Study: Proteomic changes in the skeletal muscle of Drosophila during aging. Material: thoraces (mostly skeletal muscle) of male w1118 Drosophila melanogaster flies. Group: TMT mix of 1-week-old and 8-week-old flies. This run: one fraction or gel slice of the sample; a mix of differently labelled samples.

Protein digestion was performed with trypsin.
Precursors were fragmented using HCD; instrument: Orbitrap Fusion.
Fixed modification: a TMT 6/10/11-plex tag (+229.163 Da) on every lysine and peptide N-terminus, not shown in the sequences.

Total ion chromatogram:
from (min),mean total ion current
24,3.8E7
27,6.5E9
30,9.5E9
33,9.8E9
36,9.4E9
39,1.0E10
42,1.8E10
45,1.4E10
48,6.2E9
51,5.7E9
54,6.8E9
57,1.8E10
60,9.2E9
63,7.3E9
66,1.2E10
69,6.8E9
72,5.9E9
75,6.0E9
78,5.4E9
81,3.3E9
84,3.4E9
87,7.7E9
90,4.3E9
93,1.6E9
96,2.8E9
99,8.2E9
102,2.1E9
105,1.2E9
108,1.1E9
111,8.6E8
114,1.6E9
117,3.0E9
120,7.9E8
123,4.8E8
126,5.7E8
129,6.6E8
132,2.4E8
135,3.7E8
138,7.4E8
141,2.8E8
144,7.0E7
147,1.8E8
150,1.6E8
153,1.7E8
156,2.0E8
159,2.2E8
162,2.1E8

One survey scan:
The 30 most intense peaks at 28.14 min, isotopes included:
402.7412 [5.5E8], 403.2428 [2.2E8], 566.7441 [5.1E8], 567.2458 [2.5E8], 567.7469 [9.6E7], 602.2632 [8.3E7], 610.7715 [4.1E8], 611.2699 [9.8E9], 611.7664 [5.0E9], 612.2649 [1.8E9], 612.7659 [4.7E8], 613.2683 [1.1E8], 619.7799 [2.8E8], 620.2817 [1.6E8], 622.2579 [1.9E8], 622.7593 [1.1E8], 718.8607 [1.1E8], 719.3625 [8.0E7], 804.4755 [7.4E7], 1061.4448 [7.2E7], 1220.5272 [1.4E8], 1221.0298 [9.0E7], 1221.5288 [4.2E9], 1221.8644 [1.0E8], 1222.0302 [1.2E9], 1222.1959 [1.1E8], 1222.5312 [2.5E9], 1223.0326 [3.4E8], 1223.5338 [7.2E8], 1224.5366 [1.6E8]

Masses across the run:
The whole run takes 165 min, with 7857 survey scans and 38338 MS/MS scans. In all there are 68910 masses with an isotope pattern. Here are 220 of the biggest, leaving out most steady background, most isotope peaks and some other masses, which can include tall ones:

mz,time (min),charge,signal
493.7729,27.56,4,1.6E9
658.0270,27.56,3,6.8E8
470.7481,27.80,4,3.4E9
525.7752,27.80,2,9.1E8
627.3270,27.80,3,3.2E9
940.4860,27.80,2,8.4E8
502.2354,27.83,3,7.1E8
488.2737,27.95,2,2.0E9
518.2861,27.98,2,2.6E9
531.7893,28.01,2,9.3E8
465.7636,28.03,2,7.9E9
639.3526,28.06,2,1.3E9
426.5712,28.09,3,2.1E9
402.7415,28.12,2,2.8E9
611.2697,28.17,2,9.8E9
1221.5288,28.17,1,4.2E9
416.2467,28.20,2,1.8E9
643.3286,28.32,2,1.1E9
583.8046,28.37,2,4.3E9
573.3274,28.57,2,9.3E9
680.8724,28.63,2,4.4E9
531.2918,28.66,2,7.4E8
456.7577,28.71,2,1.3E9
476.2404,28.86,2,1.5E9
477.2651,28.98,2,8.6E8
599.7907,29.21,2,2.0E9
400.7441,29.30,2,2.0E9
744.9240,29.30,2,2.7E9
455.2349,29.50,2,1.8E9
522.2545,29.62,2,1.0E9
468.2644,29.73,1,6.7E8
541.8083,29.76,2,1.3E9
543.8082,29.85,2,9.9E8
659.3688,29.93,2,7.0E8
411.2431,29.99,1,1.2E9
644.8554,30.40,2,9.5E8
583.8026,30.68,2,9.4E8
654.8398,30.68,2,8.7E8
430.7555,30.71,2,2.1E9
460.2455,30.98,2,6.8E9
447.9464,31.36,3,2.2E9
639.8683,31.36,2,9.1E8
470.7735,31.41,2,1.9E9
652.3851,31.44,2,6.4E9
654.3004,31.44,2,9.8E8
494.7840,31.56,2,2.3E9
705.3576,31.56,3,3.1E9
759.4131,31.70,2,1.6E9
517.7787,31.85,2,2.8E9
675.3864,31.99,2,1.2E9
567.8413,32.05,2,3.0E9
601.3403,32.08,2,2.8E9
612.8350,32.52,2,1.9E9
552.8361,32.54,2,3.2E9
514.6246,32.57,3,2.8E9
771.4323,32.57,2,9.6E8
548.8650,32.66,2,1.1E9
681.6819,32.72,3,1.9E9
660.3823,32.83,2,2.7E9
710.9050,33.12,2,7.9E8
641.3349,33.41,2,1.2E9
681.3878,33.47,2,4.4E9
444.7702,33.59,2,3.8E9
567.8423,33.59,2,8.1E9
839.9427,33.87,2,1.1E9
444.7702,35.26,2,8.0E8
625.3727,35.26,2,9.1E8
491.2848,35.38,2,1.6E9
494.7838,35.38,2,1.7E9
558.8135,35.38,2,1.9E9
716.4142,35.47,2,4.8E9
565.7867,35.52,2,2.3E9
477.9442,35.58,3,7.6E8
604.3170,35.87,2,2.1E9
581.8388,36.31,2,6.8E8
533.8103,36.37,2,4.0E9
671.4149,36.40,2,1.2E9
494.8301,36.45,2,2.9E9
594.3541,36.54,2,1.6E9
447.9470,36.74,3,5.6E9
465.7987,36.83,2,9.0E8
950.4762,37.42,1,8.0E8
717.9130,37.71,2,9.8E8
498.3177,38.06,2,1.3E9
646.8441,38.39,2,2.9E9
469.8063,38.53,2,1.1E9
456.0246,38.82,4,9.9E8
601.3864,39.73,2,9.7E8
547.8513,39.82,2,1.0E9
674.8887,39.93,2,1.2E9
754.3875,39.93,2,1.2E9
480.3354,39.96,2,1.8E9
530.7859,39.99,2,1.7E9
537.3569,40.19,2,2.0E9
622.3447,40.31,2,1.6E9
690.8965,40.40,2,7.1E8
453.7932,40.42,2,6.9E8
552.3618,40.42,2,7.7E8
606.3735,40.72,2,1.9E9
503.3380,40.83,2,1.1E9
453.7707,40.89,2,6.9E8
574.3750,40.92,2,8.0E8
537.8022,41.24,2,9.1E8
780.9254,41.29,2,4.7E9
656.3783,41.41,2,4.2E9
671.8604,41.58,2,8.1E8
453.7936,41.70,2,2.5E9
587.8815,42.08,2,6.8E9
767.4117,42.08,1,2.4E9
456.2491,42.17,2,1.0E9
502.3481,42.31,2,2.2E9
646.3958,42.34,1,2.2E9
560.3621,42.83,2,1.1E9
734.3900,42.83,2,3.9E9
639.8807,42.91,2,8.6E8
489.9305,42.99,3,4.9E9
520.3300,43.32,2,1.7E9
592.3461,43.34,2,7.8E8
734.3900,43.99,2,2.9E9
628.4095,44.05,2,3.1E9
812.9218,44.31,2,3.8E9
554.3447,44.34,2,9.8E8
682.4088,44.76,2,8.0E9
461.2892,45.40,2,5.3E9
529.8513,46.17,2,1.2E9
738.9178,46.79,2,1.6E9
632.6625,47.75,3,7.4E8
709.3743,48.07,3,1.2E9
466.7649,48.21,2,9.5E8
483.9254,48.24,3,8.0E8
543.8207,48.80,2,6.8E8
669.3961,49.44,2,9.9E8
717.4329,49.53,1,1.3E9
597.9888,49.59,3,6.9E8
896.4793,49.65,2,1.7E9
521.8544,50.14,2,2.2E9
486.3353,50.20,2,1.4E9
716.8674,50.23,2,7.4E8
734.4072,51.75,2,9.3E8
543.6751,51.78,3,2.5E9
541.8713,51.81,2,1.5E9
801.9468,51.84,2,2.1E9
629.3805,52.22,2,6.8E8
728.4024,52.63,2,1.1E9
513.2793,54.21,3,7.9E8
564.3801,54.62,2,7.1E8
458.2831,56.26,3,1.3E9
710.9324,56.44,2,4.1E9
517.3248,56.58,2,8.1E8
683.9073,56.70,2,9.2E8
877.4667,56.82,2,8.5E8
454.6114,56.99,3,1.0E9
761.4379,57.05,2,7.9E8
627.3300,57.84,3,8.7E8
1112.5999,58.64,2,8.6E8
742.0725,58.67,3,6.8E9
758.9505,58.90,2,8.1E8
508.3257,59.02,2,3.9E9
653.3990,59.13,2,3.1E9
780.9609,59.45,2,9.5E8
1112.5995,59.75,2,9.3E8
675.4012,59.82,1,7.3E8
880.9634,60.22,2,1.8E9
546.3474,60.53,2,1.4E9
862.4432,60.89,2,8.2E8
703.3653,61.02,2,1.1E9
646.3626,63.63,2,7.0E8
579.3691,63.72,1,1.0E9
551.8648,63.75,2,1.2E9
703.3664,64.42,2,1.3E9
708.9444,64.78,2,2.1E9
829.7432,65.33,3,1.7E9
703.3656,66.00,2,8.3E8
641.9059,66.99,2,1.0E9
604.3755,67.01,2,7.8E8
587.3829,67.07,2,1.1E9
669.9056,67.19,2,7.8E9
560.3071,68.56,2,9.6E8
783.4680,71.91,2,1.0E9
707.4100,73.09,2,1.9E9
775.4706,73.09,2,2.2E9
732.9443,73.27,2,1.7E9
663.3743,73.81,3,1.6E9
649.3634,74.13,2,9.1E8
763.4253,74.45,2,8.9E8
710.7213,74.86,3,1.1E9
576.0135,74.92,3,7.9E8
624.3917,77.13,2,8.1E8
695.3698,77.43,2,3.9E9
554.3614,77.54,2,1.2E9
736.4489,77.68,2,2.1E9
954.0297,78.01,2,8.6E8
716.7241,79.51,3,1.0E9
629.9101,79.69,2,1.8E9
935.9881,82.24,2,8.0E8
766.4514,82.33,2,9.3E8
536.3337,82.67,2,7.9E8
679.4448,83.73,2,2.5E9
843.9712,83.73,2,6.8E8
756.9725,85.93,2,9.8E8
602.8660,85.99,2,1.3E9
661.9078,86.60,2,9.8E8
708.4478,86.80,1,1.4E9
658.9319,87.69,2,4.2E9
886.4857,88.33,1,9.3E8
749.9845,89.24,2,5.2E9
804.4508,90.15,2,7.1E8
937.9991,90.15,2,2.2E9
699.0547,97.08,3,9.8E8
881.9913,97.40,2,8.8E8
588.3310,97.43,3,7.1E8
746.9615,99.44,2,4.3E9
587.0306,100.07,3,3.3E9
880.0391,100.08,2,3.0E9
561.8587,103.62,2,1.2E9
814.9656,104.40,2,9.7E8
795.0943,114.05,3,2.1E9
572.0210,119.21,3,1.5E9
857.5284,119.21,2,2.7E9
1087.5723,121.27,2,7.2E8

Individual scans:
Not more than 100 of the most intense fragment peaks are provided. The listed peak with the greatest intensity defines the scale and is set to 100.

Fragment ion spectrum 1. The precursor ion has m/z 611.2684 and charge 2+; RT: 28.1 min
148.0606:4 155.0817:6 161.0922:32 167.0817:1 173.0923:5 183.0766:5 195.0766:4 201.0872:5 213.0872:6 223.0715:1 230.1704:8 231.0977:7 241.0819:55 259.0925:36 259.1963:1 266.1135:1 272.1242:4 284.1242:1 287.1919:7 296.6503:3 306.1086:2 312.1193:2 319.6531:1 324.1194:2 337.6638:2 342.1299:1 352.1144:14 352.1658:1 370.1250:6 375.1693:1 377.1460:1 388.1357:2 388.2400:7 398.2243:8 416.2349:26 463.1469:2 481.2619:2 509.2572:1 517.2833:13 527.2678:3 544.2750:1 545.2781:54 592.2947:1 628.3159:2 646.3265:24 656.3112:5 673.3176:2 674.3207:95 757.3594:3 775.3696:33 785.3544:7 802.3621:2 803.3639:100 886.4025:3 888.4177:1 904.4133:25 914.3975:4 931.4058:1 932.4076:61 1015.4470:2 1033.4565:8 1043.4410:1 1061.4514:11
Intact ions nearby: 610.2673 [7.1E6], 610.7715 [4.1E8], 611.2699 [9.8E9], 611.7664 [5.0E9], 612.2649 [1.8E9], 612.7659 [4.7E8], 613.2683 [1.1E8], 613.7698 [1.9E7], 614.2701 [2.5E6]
Possible identities:
* GEEEEEEAA (almost certain)
Source protein: Myosin regulatory light chain 2 (Mlc2, P18432)
Fragment annotation:
| m/z | ion |
|---|---|
| 161.0922 | y2 |
| 173.0923 | internal EA-28 |
| 183.0766 | internal EA-18 |
| 201.0872 | internal EA |
| 230.1704 | cleaved tag |
| 231.0977 | internal EE-28 |
| 241.0819 | internal EE-18 |
| 259.0925 | internal EE |
| 259.1963 | a1 |
| 272.1242 | y3-18 |
| 287.1919 | b1 |
| 370.1250 | internal EEE-18 |
| 388.1357 | internal EEE |
| 388.2400 | a2 |
| 398.2243 | b2-18 |
| 416.2349 | b2 |
| 517.2833 | a3 |
| 527.2678 | b3-18 |
| 545.2781 | b3 |
| 646.3265 | a4 |
| 656.3112 | b4-18 |
| 674.3207 | b4 |
| 775.3696 | a5 |
| 785.3544 | b5-18 |
| 803.3639 | b5 |
| 904.4133 | a6 |
| 914.3975 | b6-18 |
| 932.4076 | b6 |
| 1033.4565 | a7 |
| 1043.4410 | b7-18 |
| 1061.4514 | b7 |

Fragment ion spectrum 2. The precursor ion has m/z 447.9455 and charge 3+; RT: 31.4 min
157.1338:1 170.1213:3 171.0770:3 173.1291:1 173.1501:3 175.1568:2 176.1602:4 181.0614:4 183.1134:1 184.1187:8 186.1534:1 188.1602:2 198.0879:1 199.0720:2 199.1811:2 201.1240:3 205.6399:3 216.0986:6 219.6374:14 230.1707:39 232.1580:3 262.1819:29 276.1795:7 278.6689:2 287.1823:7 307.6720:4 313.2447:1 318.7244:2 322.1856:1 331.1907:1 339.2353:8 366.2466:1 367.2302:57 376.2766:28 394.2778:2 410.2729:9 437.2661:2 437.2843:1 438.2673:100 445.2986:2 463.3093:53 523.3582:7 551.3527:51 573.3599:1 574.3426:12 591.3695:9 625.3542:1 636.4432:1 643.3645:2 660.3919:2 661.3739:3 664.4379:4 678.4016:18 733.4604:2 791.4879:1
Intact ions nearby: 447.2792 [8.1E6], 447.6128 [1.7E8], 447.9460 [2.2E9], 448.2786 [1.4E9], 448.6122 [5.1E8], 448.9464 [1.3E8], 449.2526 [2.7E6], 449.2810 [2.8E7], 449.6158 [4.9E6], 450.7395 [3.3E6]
Possible identities:
* HALISQSK (almost certain)
Source protein: Succinate--CoA ligase [ADP/GDP-forming] subunit alpha, mitochondrial (Scsalpha1, Q94522)
Fragment annotation:
| m/z | ion |
|---|---|
| 173.1291 | internal IS-28 |
| 183.1134 | internal IS-18 |
| 184.1187 | b1(2+) |
| 198.0879 | internal SQ-18 |
| 201.1240 | internal IS |
| 216.0986 | internal SQ |
| 219.6374 | b2(2+) |
| 230.1707 | cleaved tag |
| 232.1580 | y2(2+) |
| 276.1795 | b3(2+) |
| 287.1823 | y3-18(2+) |
| 331.1907 | y4-17(2+) |
| 339.2353 | a1 |
| 367.2302 | b1 |
| 376.2766 | y1 |
| 410.2729 | a2 |
| 438.2673 | b2 |
| 445.2986 | y2-18 |
| 463.3093 | y2 |
| 523.3582 | a3 |
| 551.3527 | b3 |
| 573.3599 | y3-18 |
| 574.3426 | y3-17 |
| 591.3695 | y3 |
| 636.4432 | a4 |
| 660.3919 | y4-18 |
| 661.3739 | y4-17 |
| 664.4379 | b4 |
| 678.4016 | y4 |
| 733.4604 | b5-18 |
| 791.4879 | y5 |

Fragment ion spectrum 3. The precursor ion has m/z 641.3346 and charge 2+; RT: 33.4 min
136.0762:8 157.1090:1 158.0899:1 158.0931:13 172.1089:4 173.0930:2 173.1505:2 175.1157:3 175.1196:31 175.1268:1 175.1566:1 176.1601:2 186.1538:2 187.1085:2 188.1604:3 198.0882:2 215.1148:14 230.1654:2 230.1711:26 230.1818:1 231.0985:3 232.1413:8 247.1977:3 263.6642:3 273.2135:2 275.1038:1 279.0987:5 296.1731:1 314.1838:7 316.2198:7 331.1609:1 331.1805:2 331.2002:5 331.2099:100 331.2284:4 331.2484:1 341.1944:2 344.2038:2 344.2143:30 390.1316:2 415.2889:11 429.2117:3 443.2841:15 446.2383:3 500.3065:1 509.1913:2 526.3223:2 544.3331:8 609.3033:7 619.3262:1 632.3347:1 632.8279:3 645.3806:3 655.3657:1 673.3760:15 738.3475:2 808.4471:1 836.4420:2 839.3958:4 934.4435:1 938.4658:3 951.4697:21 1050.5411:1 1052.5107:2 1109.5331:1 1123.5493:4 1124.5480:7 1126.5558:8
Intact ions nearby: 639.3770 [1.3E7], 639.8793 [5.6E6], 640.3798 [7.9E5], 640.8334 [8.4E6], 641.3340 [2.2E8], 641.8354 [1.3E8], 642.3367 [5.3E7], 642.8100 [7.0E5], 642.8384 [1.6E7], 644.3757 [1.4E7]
Possible identities:
* NVTEYDVGR (almost certain)
Source protein: Protein Obscurin (Obsc, A8DYP0)
Fragment annotation:
| m/z | ion |
|---|---|
| 136.0762 | Imm-Y |
| 157.1090 | y1-18 |
| 158.0931 | y1-17 |
| 175.1196 | y1 |
| 215.1148 | y2-17 |
| 230.1711 | cleaved tag |
| 231.0985 | internal TE |
| 232.1413 | y2 |
| 279.0987 | internal YD |
| 314.1838 | y3-17 |
| 316.2198 | a1 |
| 331.2099 | y3 |
| 344.2143 | b1 |
| 415.2889 | a2 |
| 429.2117 | y4-17 |
| 443.2841 | b2 |
| 446.2383 | y4 |
| 509.1913 | internal TEYD |
| 526.3223 | b3-18 |
| 544.3331 | b3 |
| 609.3033 | y5 |
| 632.3347 | p-18(2+) |
| 632.8279 | p-17(2+) |
| 645.3806 | a4 |
| 655.3657 | b4-18 |
| 673.3760 | b4 |
| 738.3475 | y6 |
| 808.4471 | a5 |
| 836.4420 | b5 |
| 839.3958 | y7 |
| 934.4435 | b6-17 |
| 938.4658 | y8 |
| 951.4697 | b6 |
| 1050.5411 | b7 |

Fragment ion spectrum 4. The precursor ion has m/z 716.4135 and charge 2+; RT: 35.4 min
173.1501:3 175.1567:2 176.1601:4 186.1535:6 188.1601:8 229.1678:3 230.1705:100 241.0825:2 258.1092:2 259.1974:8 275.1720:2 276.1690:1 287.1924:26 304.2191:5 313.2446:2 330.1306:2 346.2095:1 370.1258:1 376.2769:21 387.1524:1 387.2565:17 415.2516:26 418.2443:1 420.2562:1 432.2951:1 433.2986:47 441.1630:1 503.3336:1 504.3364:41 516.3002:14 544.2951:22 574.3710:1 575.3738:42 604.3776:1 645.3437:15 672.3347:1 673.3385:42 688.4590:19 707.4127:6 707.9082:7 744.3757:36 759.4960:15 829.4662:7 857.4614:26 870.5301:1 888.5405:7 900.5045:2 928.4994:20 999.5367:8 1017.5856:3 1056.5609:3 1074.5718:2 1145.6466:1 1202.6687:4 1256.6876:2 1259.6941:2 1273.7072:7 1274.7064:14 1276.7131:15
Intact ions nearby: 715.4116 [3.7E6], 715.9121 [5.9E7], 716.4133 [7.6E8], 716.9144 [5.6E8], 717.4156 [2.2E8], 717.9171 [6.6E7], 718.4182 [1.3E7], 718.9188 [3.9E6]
Possible identities:
* GQEEALAAGK (almost certain)
Source protein: Phosphoglycerate mutase (Pglym78, A5XD83)
Fragment annotation:
| m/z | ion |
|---|---|
| 230.1705 | cleaved tag |
| 258.1092 | internal QE |
| 259.1974 | a1 |
| 287.1924 | b1 |
| 330.1306 | internal EEA |
| 376.2769 | y1 |
| 387.1524 | internal QEE |
| 387.2565 | a2 |
| 415.2516 | b2 |
| 433.2986 | y2 |
| 504.3364 | y3 |
| 516.3002 | a3 |
| 544.2951 | b3 |
| 575.3738 | y4 |
| 645.3437 | a4 |
| 673.3385 | b4 |
| 688.4590 | y5 |
| 707.4127 | p-18(2+) |
| 707.9082 | p-17(2+) |
| 744.3757 | b5 |
| 759.4960 | y6 |
| 829.4662 | a6 |
| 857.4614 | b6 |
| 870.5301 | y7-18 |
| 888.5405 | y7 |
| 900.5045 | a7 |
| 928.4994 | b7 |
| 999.5367 | b8 |
| 1017.5856 | y8 |
| 1056.5609 | b9 |
| 1145.6466 | y9 |

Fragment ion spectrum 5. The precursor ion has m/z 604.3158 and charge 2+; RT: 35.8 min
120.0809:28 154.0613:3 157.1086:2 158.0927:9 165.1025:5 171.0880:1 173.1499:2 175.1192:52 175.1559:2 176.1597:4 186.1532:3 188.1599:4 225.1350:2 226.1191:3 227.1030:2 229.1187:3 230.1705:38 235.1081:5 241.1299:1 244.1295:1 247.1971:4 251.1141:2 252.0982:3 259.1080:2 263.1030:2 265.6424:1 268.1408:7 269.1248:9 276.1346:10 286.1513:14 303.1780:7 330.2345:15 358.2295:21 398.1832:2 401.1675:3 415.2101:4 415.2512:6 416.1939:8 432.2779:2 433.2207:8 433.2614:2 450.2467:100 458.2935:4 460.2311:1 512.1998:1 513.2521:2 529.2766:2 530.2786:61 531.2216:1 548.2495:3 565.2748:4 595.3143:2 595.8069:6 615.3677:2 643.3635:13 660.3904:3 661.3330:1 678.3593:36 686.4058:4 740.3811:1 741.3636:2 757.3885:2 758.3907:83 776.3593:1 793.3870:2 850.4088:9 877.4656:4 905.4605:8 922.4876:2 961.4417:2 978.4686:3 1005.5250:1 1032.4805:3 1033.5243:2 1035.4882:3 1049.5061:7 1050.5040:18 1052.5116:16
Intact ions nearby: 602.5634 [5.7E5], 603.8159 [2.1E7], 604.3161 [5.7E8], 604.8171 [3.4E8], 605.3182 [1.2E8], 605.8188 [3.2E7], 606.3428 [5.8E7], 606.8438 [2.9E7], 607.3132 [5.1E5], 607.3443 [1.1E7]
Possible identities:
* QGDLDFQR (almost certain)
Source protein: Alpha-actinin, sarcomeric (Actn, P18091)
Fragment annotation:
| m/z | ion |
|---|---|
| 120.0809 | Imm-F |
| 157.1086 | y1-18 |
| 158.0927 | y1-17 |
| 175.1192 | y1 |
| 229.1187 | internal DL |
| 230.1705 | cleaved tag |
| 235.1081 | internal DF-28 |
| 263.1030 | internal DF |
| 276.1346 | internal FQ |
| 286.1513 | y2-17 |
| 303.1780 | y2 |
| 330.2345 | a1 |
| 358.2295 | b1 |
| 401.1675 | internal GDLD |
| 415.2512 | b2 |
| 433.2207 | y3-17 |
| 450.2467 | y3 |
| 513.2521 | b3-17 |
| 530.2786 | b3 |
| 548.2495 | y4-17 |
| 565.2748 | y4 |
| 595.3143 | p-18(2+) |
| 595.8069 | p-17(2+) |
| 615.3677 | a4 |
| 643.3635 | b4 |
| 661.3330 | y5-17 |
| 678.3593 | y5 |
| 740.3811 | b5-18 |
| 741.3636 | b5-17 |
| 758.3907 | b5 |
| 776.3593 | y6-17 |
| 793.3870 | y6 |
| 850.4088 | y7 |
| 877.4656 | a6 |
| 905.4605 | b6 |
| 1005.5250 | a7 |
| 1033.5243 | b7 |

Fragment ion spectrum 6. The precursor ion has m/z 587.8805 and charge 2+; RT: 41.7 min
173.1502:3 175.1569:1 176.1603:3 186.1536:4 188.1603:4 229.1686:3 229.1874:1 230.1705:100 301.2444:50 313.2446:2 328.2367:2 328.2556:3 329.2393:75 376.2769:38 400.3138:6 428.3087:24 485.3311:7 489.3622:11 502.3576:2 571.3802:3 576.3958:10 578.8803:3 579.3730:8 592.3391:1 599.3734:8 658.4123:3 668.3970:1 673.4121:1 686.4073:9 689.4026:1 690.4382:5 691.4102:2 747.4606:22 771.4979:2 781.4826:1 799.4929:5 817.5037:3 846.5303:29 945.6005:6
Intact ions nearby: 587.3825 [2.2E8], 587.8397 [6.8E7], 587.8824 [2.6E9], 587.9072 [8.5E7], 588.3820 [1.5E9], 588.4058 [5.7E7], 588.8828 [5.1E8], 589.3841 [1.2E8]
Possible identities:
* VVGNSLK (almost certain)
Source protein: Tropomyosin-2 (Tm2, P09491)
Fragment annotation:
| m/z | ion |
|---|---|
| 230.1705 | cleaved tag |
| 301.2444 | a1 |
| 329.2393 | b1 |
| 376.2769 | y1 |
| 400.3138 | a2 |
| 428.3087 | b2 |
| 485.3311 | b3 |
| 489.3622 | y2 |
| 571.3802 | a4 |
| 576.3958 | y3 |
| 578.8803 | p-18(2+) |
| 579.3730 | p-17(2+) |
| 599.3734 | b4 |
| 658.4123 | a5 |
| 668.3970 | b5-18 |
| 673.4121 | y4-17 |
| 686.4073 | b5 |
| 690.4382 | y4 |
| 747.4606 | y5 |
| 771.4979 | a6 |
| 781.4826 | b6-18 |
| 799.4929 | b6 |
| 846.5303 | y6 |

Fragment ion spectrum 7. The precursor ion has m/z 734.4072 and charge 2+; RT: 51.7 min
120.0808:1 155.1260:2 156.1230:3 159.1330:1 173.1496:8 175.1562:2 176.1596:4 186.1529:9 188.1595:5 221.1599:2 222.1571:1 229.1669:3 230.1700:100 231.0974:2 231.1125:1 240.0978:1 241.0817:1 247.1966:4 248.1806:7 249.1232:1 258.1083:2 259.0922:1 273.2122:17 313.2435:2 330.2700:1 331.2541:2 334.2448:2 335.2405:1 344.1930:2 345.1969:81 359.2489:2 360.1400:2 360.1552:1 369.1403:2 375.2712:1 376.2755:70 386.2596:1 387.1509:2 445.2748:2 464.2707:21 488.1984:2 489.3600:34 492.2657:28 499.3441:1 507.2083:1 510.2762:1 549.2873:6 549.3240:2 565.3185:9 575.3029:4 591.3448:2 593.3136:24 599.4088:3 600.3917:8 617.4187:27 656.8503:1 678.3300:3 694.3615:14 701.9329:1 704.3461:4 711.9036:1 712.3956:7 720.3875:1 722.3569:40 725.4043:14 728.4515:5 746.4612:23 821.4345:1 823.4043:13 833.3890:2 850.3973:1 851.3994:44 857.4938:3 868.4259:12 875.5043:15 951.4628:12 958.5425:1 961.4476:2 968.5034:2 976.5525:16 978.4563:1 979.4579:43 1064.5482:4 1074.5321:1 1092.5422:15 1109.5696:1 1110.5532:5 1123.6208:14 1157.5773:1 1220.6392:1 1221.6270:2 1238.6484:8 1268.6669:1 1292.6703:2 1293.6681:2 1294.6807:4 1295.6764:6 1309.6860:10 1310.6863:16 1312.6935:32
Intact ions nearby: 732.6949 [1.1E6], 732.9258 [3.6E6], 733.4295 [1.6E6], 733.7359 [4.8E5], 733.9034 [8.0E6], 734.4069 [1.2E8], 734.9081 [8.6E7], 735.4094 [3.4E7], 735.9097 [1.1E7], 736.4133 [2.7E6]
Possible identities:
* DFTEEQLK (almost certain)
Source protein: Muscle-specific protein 20 (Mp20, P14318)
Fragment annotation:
| m/z | ion |
|---|---|
| 120.0808 | Imm-F |
| 230.1700 | cleaved tag |
| 231.0974 | internal TE |
| 231.1125 | internal FT-18 |
| 240.0978 | internal EQ-18 |
| 241.0817 | internal EE-18 |
| 249.1232 | internal FT |
| 258.1083 | internal EQ |
| 259.0922 | internal EE |
| 345.1969 | b1 |
| 359.2489 | y1-17 |
| 360.1400 | internal TEE |
| 369.1403 | internal EEQ-18 |
| 376.2755 | y1 |
| 387.1509 | internal EEQ |
| 464.2707 | a2 |
| 488.1984 | internal TEEQ |
| 489.3600 | y2 |
| 492.2657 | b2 |
| 507.2083 | internal FTEE |
| 565.3185 | a3 |
| 575.3029 | b3-18 |
| 593.3136 | b3 |
| 599.4088 | y3-18 |
| 600.3917 | y3-17 |
| 617.4187 | y3 |
| 694.3615 | a4 |
| 704.3461 | b4-18 |
| 722.3569 | b4 |
| 725.4043 | p-18(2+) |
| 728.4515 | y4-18 |
| 746.4612 | y4 |
| 823.4043 | a5 |
| 833.3890 | b5-18 |
| 851.3994 | b5 |
| 857.4938 | y5-18 |
| 875.5043 | y5 |
| 951.4628 | a6 |
| 958.5425 | y6-18 |
| 961.4476 | b6-18 |
| 976.5525 | y6 |
| 979.4579 | b6 |
| 1064.5482 | a7 |
| 1074.5321 | b7-18 |
| 1092.5422 | b7 |
| 1123.6208 | y7 |

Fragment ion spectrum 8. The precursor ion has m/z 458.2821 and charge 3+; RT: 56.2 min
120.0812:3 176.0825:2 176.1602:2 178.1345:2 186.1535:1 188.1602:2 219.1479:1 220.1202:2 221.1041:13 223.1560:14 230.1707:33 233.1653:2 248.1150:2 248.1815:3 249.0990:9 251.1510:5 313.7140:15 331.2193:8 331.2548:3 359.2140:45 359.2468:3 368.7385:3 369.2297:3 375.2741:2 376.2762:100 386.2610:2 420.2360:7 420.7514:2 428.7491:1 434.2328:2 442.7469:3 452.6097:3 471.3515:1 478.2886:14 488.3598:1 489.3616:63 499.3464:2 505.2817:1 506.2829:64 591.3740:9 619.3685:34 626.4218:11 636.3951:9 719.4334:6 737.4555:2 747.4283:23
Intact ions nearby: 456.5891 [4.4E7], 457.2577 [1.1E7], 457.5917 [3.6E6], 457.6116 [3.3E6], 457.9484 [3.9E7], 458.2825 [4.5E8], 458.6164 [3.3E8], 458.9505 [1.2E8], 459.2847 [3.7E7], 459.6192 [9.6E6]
Possible identities:
* EFLQHIK (almost certain)
Source protein: ATP synthase subunit alpha, mitochondrial (blw, P35381)
Fragment annotation:
| m/z | ion |
|---|---|
| 120.0812 | Imm-F |
| 223.1560 | internal HI-28 |
| 230.1707 | cleaved tag |
| 251.1510 | internal HI |
| 313.7140 | y3(2+) |
| 331.2193 | a1 |
| 359.2140 | b1 |
| 359.2468 | y1-17 |
| 369.2297 | y4-17(2+) |
| 376.2762 | y1 |
| 434.2328 | b5-17(2+) |
| 442.7469 | b5(2+) |
| 452.6097 | p-17(3+) |
| 471.3515 | y2-18 |
| 478.2886 | a2 |
| 489.3616 | y2 |
| 506.2829 | b2 |
| 591.3740 | a3 |
| 619.3685 | b3 |
| 626.4218 | y3 |
| 719.4334 | a4 |
| 737.4555 | y4-17 |
| 747.4283 | b4 |

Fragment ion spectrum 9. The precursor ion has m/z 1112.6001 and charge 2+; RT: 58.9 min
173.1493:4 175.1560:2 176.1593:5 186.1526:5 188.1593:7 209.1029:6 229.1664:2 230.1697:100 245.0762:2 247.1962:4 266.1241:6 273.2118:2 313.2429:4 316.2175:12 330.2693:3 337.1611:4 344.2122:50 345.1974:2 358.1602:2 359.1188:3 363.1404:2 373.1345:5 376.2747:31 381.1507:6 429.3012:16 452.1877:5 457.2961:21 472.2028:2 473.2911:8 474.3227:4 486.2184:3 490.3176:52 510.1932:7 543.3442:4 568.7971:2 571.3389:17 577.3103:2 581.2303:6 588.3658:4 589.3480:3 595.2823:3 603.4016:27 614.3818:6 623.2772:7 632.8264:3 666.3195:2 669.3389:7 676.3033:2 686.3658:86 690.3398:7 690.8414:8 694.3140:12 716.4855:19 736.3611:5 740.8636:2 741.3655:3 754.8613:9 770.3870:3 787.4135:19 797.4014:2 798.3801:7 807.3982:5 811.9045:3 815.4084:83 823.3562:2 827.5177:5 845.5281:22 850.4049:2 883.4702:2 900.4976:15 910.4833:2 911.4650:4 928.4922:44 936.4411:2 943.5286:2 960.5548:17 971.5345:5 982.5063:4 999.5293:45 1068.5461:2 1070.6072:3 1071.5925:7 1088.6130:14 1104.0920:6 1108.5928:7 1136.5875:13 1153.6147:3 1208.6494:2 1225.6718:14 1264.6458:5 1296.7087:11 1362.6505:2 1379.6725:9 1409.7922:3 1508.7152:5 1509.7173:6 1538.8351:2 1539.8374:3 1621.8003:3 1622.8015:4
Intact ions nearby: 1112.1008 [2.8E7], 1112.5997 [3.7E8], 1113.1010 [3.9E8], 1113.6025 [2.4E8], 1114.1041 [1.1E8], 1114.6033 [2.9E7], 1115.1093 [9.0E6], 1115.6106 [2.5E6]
Possible identities:
* NLNDEIAHQDELINK (almost certain)
Source protein: Myosin heavy chain, muscle (Mhc, P05661)
Fragment annotation:
| m/z | ion |
|---|---|
| 209.1029 | internal AH |
| 230.1697 | cleaved tag |
| 245.0762 | internal DE |
| 266.1241 | internal HQ |
| 316.2175 | a1 |
| 337.1611 | internal AHQ |
| 344.2122 | b1 |
| 358.1602 | internal DEI |
| 359.1188 | internal NDE |
| 373.1345 | internal QDE |
| 376.2747 | y1 |
| 381.1507 | internal HQD |
| 429.3012 | a2 |
| 452.1877 | internal AHQD |
| 457.2961 | b2 |
| 472.2028 | internal LNDE |
| 473.2911 | y2-17 |
| 486.2184 | internal QDEL |
| 490.3176 | y2 |
| 510.1932 | internal HQDE |
| 543.3442 | a3 |
| 568.7971 | b8(2+) |
| 571.3389 | b3 |
| 603.4016 | y3 |
| 632.8264 | b9(2+) |
| 669.3389 | b4-17 |
| 686.3658 | b4 |
| 690.3398 | b10(2+) |
| 690.8414 | b10(2+)+i |
| 716.4855 | y4 |
| 754.8613 | b11(2+) |
| 787.4135 | a5 |
| 797.4014 | b5-18 |
| 798.3801 | b5-17 |
| 815.4084 | b5 |
| 827.5177 | y5-18 |
| 845.5281 | y5 |
| 900.4976 | a6 |
| 910.4833 | b6-18 |
| 911.4650 | b6-17 |
| 928.4922 | b6 |
| 943.5286 | y6-17 |
| 960.5548 | y6 |
| 971.5345 | a7 |
| 982.5063 | b7-17 |
| 999.5293 | b7 |
| 1070.6072 | y7-18 |
| 1071.5925 | y7-17 |
| 1088.6130 | y7 |
| 1104.0920 | p-17(2+) |
| 1108.5928 | a8 |
| 1136.5875 | b8 |
| 1208.6494 | y8-17 |
| 1225.6718 | y8 |
| 1264.6458 | b9 |
| 1296.7087 | y9 |
| 1362.6505 | b10-17 |
| 1379.6725 | b10 |
| 1409.7922 | y10 |
| 1508.7152 | b11 |
| 1509.7173 | b11+i |
| 1538.8351 | y11 |
| 1539.8374 | y11+i |
| 1621.8003 | b12 |
| 1622.8015 | b12+i |

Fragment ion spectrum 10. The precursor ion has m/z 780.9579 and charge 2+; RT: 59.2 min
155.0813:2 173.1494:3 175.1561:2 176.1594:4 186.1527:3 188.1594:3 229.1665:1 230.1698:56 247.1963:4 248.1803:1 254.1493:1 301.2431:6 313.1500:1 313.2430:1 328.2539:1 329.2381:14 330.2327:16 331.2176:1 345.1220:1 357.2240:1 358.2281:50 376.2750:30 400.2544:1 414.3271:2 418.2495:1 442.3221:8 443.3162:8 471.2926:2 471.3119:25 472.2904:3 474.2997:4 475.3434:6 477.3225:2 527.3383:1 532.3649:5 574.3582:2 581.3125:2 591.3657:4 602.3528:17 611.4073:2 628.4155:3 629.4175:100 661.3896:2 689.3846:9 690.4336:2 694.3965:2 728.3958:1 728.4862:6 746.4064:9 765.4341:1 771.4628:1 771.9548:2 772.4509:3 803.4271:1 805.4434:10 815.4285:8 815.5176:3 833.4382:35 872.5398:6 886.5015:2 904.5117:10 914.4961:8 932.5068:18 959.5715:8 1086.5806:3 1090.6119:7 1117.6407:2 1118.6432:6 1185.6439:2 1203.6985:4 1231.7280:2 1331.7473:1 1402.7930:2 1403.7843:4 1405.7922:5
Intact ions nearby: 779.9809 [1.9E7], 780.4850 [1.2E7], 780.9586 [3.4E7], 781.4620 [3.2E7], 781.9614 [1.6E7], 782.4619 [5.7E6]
Possible identities:
* TSYIAASYVK (highly likely)
Source protein: folate gamma-glutamyl hydrolase (l(3)72Dp, Q5BIC6)
Fragment annotation:
| m/z | ion |
|---|---|
| 230.1698 | cleaved tag |
| 331.2176 | b1 |
| 376.2750 | y1 |
| 418.2495 | b2 |
| 475.3434 | y2 |
| 581.3125 | b3 |
| 694.3965 | b4 |
| 765.4341 | b5 |
| 771.9548 | p-18(2+) |
| 772.4509 | p-18(2+)+i |
| 1185.6439 | b9 |

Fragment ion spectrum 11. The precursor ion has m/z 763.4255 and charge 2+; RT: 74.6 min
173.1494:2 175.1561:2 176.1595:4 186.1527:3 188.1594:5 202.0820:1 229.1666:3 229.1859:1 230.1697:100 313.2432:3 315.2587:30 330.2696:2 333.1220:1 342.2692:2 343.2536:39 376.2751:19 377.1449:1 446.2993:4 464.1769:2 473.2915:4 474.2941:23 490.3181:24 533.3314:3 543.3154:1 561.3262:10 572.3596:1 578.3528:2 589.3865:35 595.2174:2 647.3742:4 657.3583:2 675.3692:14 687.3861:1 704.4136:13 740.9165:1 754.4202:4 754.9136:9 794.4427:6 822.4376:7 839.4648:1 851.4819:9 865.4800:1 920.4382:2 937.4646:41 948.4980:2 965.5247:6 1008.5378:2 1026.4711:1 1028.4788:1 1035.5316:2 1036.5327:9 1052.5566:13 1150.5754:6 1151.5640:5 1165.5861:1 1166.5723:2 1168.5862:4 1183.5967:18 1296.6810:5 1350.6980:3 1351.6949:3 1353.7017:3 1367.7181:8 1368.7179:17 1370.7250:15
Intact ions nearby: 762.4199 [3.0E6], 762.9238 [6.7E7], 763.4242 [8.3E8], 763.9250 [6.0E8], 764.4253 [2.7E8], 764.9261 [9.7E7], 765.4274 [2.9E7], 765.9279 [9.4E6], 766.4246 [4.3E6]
Possible identities:
* IMSNFDVNK (almost certain)
Source protein: Apolipophorins (apolpp, Q9V496)
Fragment annotation:
| m/z | ion |
|---|---|
| 202.0820 | internal SN |
| 230.1697 | cleaved tag |
| 315.2587 | a1 |
| 333.1220 | internal MSN |
| 343.2536 | b1 |
| 376.2751 | y1 |
| 377.1449 | internal NFD |
| 446.2993 | a2 |
| 464.1769 | internal SNFD |
| 473.2915 | y2-17 |
| 474.2941 | b2 |
| 490.3181 | y2 |
| 533.3314 | a3 |
| 543.3154 | b3-18 |
| 561.3262 | b3 |
| 572.3596 | y3-17 |
| 589.3865 | y3 |
| 647.3742 | a4 |
| 657.3583 | b4-18 |
| 675.3692 | b4 |
| 687.3861 | y4-17 |
| 704.4136 | y4 |
| 754.4202 | p-18(2+) |
| 754.9136 | p-17(2+) |
| 794.4427 | a5 |
| 822.4376 | b5 |
| 851.4819 | y5 |
| 920.4382 | b6-17 |
| 937.4646 | b6 |
| 948.4980 | y6-17 |
| 965.5247 | y6 |
| 1008.5378 | a7 |
| 1035.5316 | y7-17 |
| 1036.5327 | b7 |
| 1052.5566 | y7 |
| 1150.5754 | b8 |
| 1165.5861 | y8-18 |
| 1166.5723 | y8-17 |
| 1183.5967 | y8 |

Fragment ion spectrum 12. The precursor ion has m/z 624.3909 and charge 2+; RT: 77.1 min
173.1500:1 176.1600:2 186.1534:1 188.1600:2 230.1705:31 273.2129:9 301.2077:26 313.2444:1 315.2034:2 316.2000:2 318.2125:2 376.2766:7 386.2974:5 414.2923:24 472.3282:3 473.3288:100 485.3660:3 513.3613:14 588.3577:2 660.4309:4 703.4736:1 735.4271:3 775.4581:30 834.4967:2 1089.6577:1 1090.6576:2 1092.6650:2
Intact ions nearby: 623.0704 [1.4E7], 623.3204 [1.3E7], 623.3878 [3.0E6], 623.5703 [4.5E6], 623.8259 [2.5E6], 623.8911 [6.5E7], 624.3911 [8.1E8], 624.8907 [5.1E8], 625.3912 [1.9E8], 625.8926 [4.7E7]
Possible identities:
* ALVFDPK (almost certain)
Source protein: Elongation factor 1-gamma (eEF1gamma, Q9NJH0)
Fragment annotation:
| m/z | ion |
|---|---|
| 230.1705 | cleaved tag |
| 273.2129 | a1 |
| 301.2077 | b1 |
| 376.2766 | y1 |
| 386.2974 | a2 |
| 414.2923 | b2 |
| 473.3288 | y2 |
| 485.3660 | a3 |
| 513.3613 | b3 |
| 588.3577 | y3 |
| 660.4309 | b4 |
| 735.4271 | y4 |
| 775.4581 | b5 |
| 834.4967 | y5 |

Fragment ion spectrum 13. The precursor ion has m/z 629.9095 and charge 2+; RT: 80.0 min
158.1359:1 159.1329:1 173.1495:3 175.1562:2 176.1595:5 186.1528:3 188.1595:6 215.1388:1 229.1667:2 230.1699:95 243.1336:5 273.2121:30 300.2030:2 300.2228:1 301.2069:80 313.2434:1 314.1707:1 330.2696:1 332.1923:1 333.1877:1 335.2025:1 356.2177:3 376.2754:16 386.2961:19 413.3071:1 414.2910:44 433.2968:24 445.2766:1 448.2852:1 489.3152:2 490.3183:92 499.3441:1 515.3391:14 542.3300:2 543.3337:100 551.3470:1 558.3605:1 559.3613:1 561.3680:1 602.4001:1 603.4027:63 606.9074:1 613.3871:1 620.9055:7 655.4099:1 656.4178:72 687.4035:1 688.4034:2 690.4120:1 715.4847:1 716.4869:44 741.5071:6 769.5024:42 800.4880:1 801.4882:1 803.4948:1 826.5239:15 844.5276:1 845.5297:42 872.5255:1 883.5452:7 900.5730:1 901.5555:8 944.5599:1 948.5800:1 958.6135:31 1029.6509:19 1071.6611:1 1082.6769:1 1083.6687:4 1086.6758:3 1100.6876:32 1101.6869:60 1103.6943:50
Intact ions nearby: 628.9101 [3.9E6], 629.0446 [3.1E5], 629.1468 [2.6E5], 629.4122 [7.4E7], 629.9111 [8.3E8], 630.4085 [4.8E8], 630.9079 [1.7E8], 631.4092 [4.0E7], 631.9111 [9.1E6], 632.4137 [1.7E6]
Possible identities:
* AIELLGGK (almost certain)
Source protein: fumarate hydratase (Fum1, Q8SXM1)
Fragment annotation:
| m/z | ion |
|---|---|
| 215.1388 | internal IE-28 |
| 230.1699 | cleaved tag |
| 243.1336 | internal IE |
| 273.2121 | a1 |
| 301.2069 | b1 |
| 356.2177 | internal IEL |
| 376.2754 | y1 |
| 386.2961 | a2 |
| 414.2910 | b2 |
| 433.2968 | y2 |
| 490.3183 | y3 |
| 515.3391 | a3 |
| 543.3337 | b3 |
| 603.4027 | y4 |
| 620.9055 | p-18(2+) |
| 656.4178 | b4 |
| 716.4869 | y5 |
| 741.5071 | a5 |
| 769.5024 | b5 |
| 826.5239 | b6 |
| 845.5297 | y6 |
| 883.5452 | b7 |
| 958.6135 | y7 |

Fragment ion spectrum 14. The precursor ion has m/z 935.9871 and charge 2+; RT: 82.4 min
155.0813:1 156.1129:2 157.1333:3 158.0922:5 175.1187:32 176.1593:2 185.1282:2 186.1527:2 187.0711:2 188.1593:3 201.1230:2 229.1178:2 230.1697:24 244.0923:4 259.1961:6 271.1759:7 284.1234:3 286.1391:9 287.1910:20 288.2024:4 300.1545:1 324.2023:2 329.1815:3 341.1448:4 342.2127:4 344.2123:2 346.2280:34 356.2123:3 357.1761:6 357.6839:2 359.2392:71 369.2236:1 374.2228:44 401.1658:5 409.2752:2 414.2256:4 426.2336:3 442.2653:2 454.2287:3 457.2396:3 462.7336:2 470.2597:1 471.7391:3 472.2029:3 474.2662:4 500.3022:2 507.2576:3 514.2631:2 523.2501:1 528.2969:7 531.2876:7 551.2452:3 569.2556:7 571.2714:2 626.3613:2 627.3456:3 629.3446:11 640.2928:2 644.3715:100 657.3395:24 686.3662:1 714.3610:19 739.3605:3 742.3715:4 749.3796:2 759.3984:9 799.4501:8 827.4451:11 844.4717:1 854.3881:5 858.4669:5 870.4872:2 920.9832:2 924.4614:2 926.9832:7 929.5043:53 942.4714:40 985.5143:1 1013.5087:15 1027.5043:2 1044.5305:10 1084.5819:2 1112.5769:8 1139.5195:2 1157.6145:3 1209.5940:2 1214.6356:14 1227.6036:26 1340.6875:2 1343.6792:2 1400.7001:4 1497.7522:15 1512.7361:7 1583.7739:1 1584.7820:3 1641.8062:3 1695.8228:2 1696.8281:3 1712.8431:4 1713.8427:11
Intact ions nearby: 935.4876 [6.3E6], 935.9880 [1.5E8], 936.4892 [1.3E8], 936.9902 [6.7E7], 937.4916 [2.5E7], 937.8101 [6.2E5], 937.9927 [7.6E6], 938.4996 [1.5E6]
Possible identities:
* GSPGEGIDAVDLGDALR (almost certain)
Source protein: Myosin light chain alkali (Mlc1, P06742)
Fragment annotation:
| m/z | ion |
|---|---|
| 155.0813 | internal PG |
| 157.1333 | internal AL-28 |
| 158.0922 | y1-17 |
| 175.1187 | y1 |
| 185.1282 | internal AL |
| 187.0711 | internal GE |
| 201.1230 | internal ID-28 |
| 229.1178 | internal ID |
| 230.1697 | cleaved tag |
| 244.0923 | internal GEG |
| 259.1961 | a1 |
| 271.1759 | y2-17 |
| 284.1234 | internal PGE |
| 286.1391 | internal GID |
| 287.1910 | b1 |
| 288.2024 | y2 |
| 300.1545 | internal EGI |
| 341.1448 | internal PGEG |
| 342.2127 | y3-17 |
| 346.2280 | a2 |
| 356.2123 | b2-18 |
| 357.1761 | internal GEGI |
| 359.2392 | y3 |
| 374.2228 | b2 |
| 401.1658 | internal DAVD |
| 454.2287 | internal PGEGI |
| 457.2396 | y4-17 |
| 474.2662 | y4 |
| 500.3022 | a4 |
| 514.2631 | y5-17 |
| 528.2969 | b4 |
| 531.2876 | y5 |
| 569.2556 | internal PGEGID |
| 626.3613 | y6-18 |
| 627.3456 | y6-17 |
| 629.3446 | a5 |
| 644.3715 | y6 |
| 657.3395 | b5 |
| 686.3662 | a6 |
| 714.3610 | b6 |
| 742.3715 | y7-17 |
| 749.3796 | y15(2+) |
| 759.3984 | y7 |
| 799.4501 | a7 |
| 827.4451 | b7 |
| 858.4669 | y8 |
| 924.4614 | b8-18 |
| 926.9832 | p-18(2+) |
| 929.5043 | y9 |
| 942.4714 | b8 |
| 985.5143 | a9 |
| 1013.5087 | b9 |
| 1027.5043 | y10-17 |
| 1044.5305 | y10 |
| 1084.5819 | a10 |
| 1112.5769 | b10 |
| 1157.6145 | y11 |
| 1209.5940 | b11-18 |
| 1214.6356 | y12 |
| 1227.6036 | b11 |
| 1340.6875 | b12 |
| 1343.6792 | y13 |
| 1400.7001 | y14 |
| 1497.7522 | y15 |
| 1512.7361 | b14 |
| 1583.7739 | b15 |
| 1584.7820 | y16 |

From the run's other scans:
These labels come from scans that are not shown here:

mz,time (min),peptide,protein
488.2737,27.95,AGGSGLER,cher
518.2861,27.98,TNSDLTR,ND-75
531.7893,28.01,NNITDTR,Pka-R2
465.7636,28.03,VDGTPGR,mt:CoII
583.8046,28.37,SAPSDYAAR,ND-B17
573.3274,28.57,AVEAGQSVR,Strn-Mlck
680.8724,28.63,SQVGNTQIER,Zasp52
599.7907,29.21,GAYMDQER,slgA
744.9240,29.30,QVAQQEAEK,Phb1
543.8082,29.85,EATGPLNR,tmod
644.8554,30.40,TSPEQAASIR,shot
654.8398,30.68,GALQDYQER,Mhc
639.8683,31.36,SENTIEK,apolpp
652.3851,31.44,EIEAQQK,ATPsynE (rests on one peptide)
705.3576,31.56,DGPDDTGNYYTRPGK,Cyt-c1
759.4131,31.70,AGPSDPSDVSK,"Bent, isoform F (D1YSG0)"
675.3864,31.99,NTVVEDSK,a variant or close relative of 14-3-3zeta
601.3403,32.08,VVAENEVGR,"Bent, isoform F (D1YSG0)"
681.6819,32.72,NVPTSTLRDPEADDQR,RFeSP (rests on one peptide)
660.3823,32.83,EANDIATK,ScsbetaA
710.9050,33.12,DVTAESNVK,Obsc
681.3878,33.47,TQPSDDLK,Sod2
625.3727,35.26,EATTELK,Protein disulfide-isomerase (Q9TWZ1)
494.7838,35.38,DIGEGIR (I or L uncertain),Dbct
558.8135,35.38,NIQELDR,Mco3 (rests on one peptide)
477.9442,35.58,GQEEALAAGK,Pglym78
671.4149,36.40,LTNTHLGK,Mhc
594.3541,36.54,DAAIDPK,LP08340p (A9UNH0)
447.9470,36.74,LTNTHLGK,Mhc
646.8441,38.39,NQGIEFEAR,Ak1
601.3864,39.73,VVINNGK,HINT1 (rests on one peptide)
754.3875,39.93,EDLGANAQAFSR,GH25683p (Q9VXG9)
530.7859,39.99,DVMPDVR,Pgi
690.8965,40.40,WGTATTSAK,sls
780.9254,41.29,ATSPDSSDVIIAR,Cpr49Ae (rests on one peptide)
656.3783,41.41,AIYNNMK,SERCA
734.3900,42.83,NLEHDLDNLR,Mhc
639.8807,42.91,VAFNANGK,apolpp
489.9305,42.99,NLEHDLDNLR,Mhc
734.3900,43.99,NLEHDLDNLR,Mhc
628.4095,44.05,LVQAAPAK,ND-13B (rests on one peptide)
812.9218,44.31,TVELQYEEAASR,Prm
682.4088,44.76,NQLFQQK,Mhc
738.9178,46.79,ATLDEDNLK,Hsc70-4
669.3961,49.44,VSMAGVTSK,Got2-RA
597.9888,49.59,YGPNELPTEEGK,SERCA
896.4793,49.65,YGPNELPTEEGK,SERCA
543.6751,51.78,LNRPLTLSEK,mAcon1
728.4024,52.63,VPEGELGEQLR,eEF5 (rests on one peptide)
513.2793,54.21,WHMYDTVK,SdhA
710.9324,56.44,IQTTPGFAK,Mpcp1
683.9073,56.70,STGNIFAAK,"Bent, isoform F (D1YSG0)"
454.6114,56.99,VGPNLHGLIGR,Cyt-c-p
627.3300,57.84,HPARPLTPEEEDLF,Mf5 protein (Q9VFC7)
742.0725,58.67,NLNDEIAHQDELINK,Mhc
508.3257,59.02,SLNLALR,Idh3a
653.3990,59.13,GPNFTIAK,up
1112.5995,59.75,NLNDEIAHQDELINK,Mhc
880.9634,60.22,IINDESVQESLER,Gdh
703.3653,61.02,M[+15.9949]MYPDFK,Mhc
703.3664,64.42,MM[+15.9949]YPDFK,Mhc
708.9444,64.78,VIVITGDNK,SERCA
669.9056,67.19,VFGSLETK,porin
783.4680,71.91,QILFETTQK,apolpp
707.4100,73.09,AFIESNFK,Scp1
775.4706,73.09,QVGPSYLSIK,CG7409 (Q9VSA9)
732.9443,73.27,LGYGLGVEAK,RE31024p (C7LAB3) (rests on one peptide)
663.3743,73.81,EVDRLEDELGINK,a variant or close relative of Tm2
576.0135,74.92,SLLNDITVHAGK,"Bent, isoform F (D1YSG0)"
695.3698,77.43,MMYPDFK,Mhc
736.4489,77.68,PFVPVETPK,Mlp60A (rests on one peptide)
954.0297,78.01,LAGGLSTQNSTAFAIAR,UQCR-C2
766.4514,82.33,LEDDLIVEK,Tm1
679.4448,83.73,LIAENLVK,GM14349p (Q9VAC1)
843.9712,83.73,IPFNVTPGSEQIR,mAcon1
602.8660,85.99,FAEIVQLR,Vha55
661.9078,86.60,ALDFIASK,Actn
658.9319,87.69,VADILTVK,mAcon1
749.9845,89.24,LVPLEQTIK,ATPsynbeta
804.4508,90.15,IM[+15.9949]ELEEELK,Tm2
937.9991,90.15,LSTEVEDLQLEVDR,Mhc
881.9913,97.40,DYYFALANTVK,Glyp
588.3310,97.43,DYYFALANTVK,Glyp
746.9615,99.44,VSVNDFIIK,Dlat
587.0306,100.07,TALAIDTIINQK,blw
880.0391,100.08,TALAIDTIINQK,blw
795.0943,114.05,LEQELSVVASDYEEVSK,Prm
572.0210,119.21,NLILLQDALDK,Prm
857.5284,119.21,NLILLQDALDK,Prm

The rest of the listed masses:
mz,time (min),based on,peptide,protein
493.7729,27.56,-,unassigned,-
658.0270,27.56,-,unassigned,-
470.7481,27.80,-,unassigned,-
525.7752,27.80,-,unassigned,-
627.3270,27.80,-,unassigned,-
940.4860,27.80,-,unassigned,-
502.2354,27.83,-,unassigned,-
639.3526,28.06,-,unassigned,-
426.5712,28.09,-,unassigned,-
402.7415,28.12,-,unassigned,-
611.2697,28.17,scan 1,GEEEEEEAA,Mlc2
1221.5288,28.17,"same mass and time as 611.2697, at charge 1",GEEEEEEAA,Mlc2
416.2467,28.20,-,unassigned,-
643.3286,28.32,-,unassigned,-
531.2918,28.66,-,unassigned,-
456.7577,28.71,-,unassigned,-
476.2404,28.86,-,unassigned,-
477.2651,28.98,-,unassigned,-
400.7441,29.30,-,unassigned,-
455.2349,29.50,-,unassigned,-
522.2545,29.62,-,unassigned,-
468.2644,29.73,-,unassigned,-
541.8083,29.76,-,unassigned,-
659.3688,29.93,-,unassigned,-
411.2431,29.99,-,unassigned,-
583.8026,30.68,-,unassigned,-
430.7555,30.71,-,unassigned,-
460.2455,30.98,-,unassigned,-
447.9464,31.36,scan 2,HALISQSK,Scsalpha1
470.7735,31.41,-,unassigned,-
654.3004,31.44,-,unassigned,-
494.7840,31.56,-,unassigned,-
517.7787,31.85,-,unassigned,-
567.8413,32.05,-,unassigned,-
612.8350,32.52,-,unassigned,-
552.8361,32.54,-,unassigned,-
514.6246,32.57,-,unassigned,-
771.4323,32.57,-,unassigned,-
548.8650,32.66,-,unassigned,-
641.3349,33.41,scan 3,NVTEYDVGR,Obsc
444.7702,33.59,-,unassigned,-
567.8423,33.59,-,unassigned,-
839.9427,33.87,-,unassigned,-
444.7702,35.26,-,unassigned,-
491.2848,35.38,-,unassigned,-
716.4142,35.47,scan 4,GQEEALAAGK,Pglym78
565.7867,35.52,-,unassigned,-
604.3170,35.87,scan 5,QGDLDFQR,Actn
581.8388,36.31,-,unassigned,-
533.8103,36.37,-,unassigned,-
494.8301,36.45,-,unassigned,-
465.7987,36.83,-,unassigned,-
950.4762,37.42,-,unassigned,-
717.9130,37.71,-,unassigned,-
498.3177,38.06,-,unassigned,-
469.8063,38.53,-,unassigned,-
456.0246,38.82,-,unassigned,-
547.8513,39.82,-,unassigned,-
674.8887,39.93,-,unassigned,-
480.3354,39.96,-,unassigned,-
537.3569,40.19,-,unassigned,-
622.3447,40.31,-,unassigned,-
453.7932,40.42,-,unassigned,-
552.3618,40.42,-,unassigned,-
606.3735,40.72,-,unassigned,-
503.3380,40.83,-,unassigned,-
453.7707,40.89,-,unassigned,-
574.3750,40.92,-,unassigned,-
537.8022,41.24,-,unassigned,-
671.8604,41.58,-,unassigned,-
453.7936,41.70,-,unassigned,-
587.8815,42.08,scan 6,VVGNSLK,Tm2
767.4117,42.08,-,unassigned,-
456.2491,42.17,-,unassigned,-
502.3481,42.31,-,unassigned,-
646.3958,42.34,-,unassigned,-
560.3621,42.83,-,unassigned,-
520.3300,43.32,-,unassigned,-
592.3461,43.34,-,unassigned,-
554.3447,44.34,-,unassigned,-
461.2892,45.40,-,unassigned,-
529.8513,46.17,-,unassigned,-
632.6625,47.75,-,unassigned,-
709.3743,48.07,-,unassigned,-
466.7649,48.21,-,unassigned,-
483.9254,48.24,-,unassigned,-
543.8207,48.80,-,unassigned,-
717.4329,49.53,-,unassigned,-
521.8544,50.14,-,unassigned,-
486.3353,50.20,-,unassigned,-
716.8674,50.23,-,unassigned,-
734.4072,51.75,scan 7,DFTEEQLK,Mp20
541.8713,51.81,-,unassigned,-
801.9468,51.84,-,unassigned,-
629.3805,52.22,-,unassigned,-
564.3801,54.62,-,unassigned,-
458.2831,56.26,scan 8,EFLQHIK,blw
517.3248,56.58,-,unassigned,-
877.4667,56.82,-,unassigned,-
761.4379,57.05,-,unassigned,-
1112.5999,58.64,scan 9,NLNDEIAHQDELINK,Mhc
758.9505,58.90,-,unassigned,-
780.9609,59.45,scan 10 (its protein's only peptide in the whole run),TSYIAASYVK,l(3)72Dp (rests on one peptide)
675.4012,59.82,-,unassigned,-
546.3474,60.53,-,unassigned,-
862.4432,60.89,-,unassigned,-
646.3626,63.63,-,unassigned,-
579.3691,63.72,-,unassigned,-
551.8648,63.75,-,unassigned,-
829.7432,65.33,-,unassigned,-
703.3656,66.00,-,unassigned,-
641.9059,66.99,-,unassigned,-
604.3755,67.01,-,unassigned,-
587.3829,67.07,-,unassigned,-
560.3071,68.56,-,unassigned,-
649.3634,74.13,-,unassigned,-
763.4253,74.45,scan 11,IMSNFDVNK,apolpp
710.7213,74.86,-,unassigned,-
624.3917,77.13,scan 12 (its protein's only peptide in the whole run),ALVFDPK,eEF1gamma (rests on one peptide)
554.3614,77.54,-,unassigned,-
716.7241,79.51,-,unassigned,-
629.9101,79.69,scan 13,AIELLGGK,Fum1
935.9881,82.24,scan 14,GSPGEGIDAVDLGDALR,Mlc1
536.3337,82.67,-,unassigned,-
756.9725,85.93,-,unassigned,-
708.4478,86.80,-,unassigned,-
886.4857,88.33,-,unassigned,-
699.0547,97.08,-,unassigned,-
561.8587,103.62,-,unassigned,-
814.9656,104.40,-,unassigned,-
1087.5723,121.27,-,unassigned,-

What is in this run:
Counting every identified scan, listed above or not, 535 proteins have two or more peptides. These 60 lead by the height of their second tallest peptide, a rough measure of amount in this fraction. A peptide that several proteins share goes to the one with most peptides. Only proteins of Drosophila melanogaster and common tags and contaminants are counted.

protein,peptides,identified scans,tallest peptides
"Myosin heavy chain, muscle (Mhc, P05661)",44,569,8.0E9 6.8E9 5.6E9
"Paramyosin, long form (Prm, P35415)",5,74,3.8E9 2.7E9 2.1E9
"Aconitate hydratase, mitochondrial (mAcon1, Q9VIE8)",4,44,4.2E9 2.5E9 6.8E8
"Calcium-transporting ATPase sarcoplasmic/endoplasmic reticulum type (SERCA, P22700)",9,64,4.2E9 2.1E9 1.7E9
"Bent, isoform F (bt, D1YSG0)",26,72,2.8E9 1.6E9 9.2E8
"Tropomyosin-2 (Tm2, P09491)",5,28,6.8E9 1.6E9 7.1E8
"ATP synthase subunit alpha, mitochondrial (blw, P35381)",9,76,3.3E9 1.3E9 1.7E8
"Aspartate aminotransferase (Got2-RA, H5V866)",4,50,9.9E8 9.8E8 2.0E7
"Alpha-actinin, sarcomeric (Actn, P18091)",6,35,2.1E9 9.8E8 5.3E8
"Apolipophorins (apolpp, Q9V496)",19,128,1.0E9 9.1E8 8.9E8
"Protein Obscurin (Obsc, A8DYP0)",14,27,1.2E9 7.9E8 2.3E8
"PDZ and LIM domain protein Zasp (Zasp52, A1ZA47)",10,26,4.4E9 6.5E8 4.4E8
"Trifunctional enzyme subunit alpha, mitochondrial (Mtpalpha, Q9V397)",2,11,6.5E8 6.2E8
"Mf5 protein (Mf, Q9VFC7)",3,9,8.7E8 5.9E8 2.0E6
"Stretchin-Mlck, isoform R (Strn-Mlck, A1ZA73)",13,51,9.3E9 4.9E8 2.3E8
"Filamin-A (cher, Q9VEN1)",8,22,2.0E9 4.5E8 2.7E8
"Myosin regulatory light chain 2 (Mlc2, P18432)",3,41,9.8E9 4.3E8 5.2E6
"Pyruvate carboxylase (Pcb, Q0E9E2)",6,77,1.0E9 3.8E8 1.3E8
"Isoform A of Electrogenic aspartate/glutamate antiporter Aralar, mitochondrial (Aralar, Q9VA73-2) (or a close relative)",3,6,4.9E8 3.6E8 6.2E7
"Short stop, isoform H (shot, A1Z9J3)",17,71,9.5E8 3.1E8 1.2E8
"Muscle-specific protein 300 kDa (Msp300, M9MRD1)",24,44,4.9E8 3.1E8 2.2E8
"Tropomyosin-1, isoforms 33/34 (Tm1, P49455)",6,12,9.3E8 3.1E8 7.9E7
"Titin (sls, Q9I7U4)",28,56,7.1E8 3.0E8 2.4E8
"Microtubule-associated protein futsch (futsch, Q9W596)",12,22,4.5E8 3.0E8 1.7E8
"Spectrin beta chain (beta-Spec, Q00963)",4,9,4.5E8 2.9E8 2.8E8
"Adenylate kinase 1 (Ak1, Q8IQG9)",3,11,2.9E9 2.7E8 4.0E6
"Elongation factor 1-alpha 2 (eEF1alpha2, P05303)",3,9,1.7E9 2.6E8 9.6E5
"dihydrolipoyllysine-residue acetyltransferase (Dlat, Q9VM14)",5,24,4.3E9 2.5E8 2.3E8
Cytoplasmic aconitate hydratase (C7LA95),4,9,2.5E8 2.5E8 5.0E7
"Prohibitin 1 (Phb1, P24156)",2,9,2.7E9 2.5E8
"Terribly reduced optic lobes, isoform BD (trol, A0ACD4DAU3)",6,14,3.2E8 2.2E8 2.8E7
"(S)-3-amino-2-methylpropionate transaminase (Gabat, Q8MYV0)",2,10,3.7E8 2.2E8
"Succinate--CoA ligase [ADP-forming] subunit beta, mitochondrial (ScsbetaA, Q95U38)",4,7,2.7E9 2.2E8 4.2E6
"CG7409 (Dmel\CG7409, Q9VSA9)",3,12,2.2E9 2.0E8 5.9E6
"Heat shock protein 83 (Hsp83, P02828)",3,5,5.2E8 2.0E8 8.9E5
"Spectrin alpha chain (alpha-Spec, P13395)",11,26,3.4E8 1.8E8 1.2E8
"Troponin T, skeletal muscle (up, P19351)",4,21,3.1E9 1.8E8 3.3E7
"Myosin light chain alkali (Mlc1, P06742)",2,16,8.0E8 1.8E8
"Sodium/potassium-transporting ATPase subunit alpha (Atpalpha, P13607)",6,9,2.9E8 1.8E8 1.0E7
"Glycogen debranching enzyme (CG9485-RB, C7LAB1)",3,7,2.5E8 1.8E8 7.4E6
"MICOS complex subunit Mic60 (Mitofilin, P91928)",4,7,5.4E8 1.7E8 1.7E7
"GM23292p (ND-B17, Q9V3W2)",2,3,4.3E9 1.7E8
"ADP,ATP carrier protein (sesB, Q26365)",6,112,5.4E9 1.6E8 2.5E7
"Ryanodine receptor (RyR, Q24498)",6,19,3.1E8 1.6E8 1.0E8
"Heat shock 70 kDa protein cognate 4 (Hsc70-4, P11147)",2,14,1.6E9 1.6E8
"Calreticulin (Calr, P29413)",2,12,2.1E8 1.5E8
"Protein-L-isoaspartate(D-aspartate) O-methyltransferase (Pcmt, Q27869)",2,2,4.1E8 1.5E8
"Probable methylcrotonoyl-CoA carboxylase beta chain, mitochondrial (Mccc2, Q9V9A7)",2,2,2.3E8 1.4E8
"Transitional endoplasmic reticulum ATPase TER94 (TER94, Q7KN62)",6,30,5.5E8 1.3E8 7.4E7
"3-hydroxyacyl-CoA dehydrogenase type-2 (scu, O18404)",3,16,4.6E8 1.3E8 4.9E6
"Keratin, type I cytoskeletal 9 (KRT9, P35527, Homo sapiens), a common contaminant",4,6,2.2E8 1.3E8 2.2E7
"Laminin subunit beta-1 (LanB1, P11046)",3,6,2.6E8 1.3E8 1.2E7
"Succinate dehydrogenase [ubiquinone] flavoprotein subunit, mitochondrial (SdhA, Q94523)",3,68,7.9E8 1.2E8 5.1E6
"Phosphoglycerate mutase (Pglym78, A5XD83)",2,10,4.8E9 1.2E8
Protein disulfide-isomerase (Q9TWZ1),2,5,9.1E8 1.2E8
"Medium-chain specific acyl-CoA dehydrogenase, mitochondrial (Mcad, Q9VSA3)",3,3,2.1E8 1.2E8 1.7E6
"Voltage-dependent anion-selective channel (porin, Q94920)",4,27,7.8E9 1.1E8 1.1E7
"14-3-3 protein zeta (14-3-3zeta, P29310)",6,10,1.2E9 1.1E8 7.3E7
"FI04487p (Kyat, Q8SXC2)",2,8,2.6E8 1.1E8
"Actin, indirect flight muscle (Act88F, P83967)",11,19,2.1E9 1.0E8 3.0E7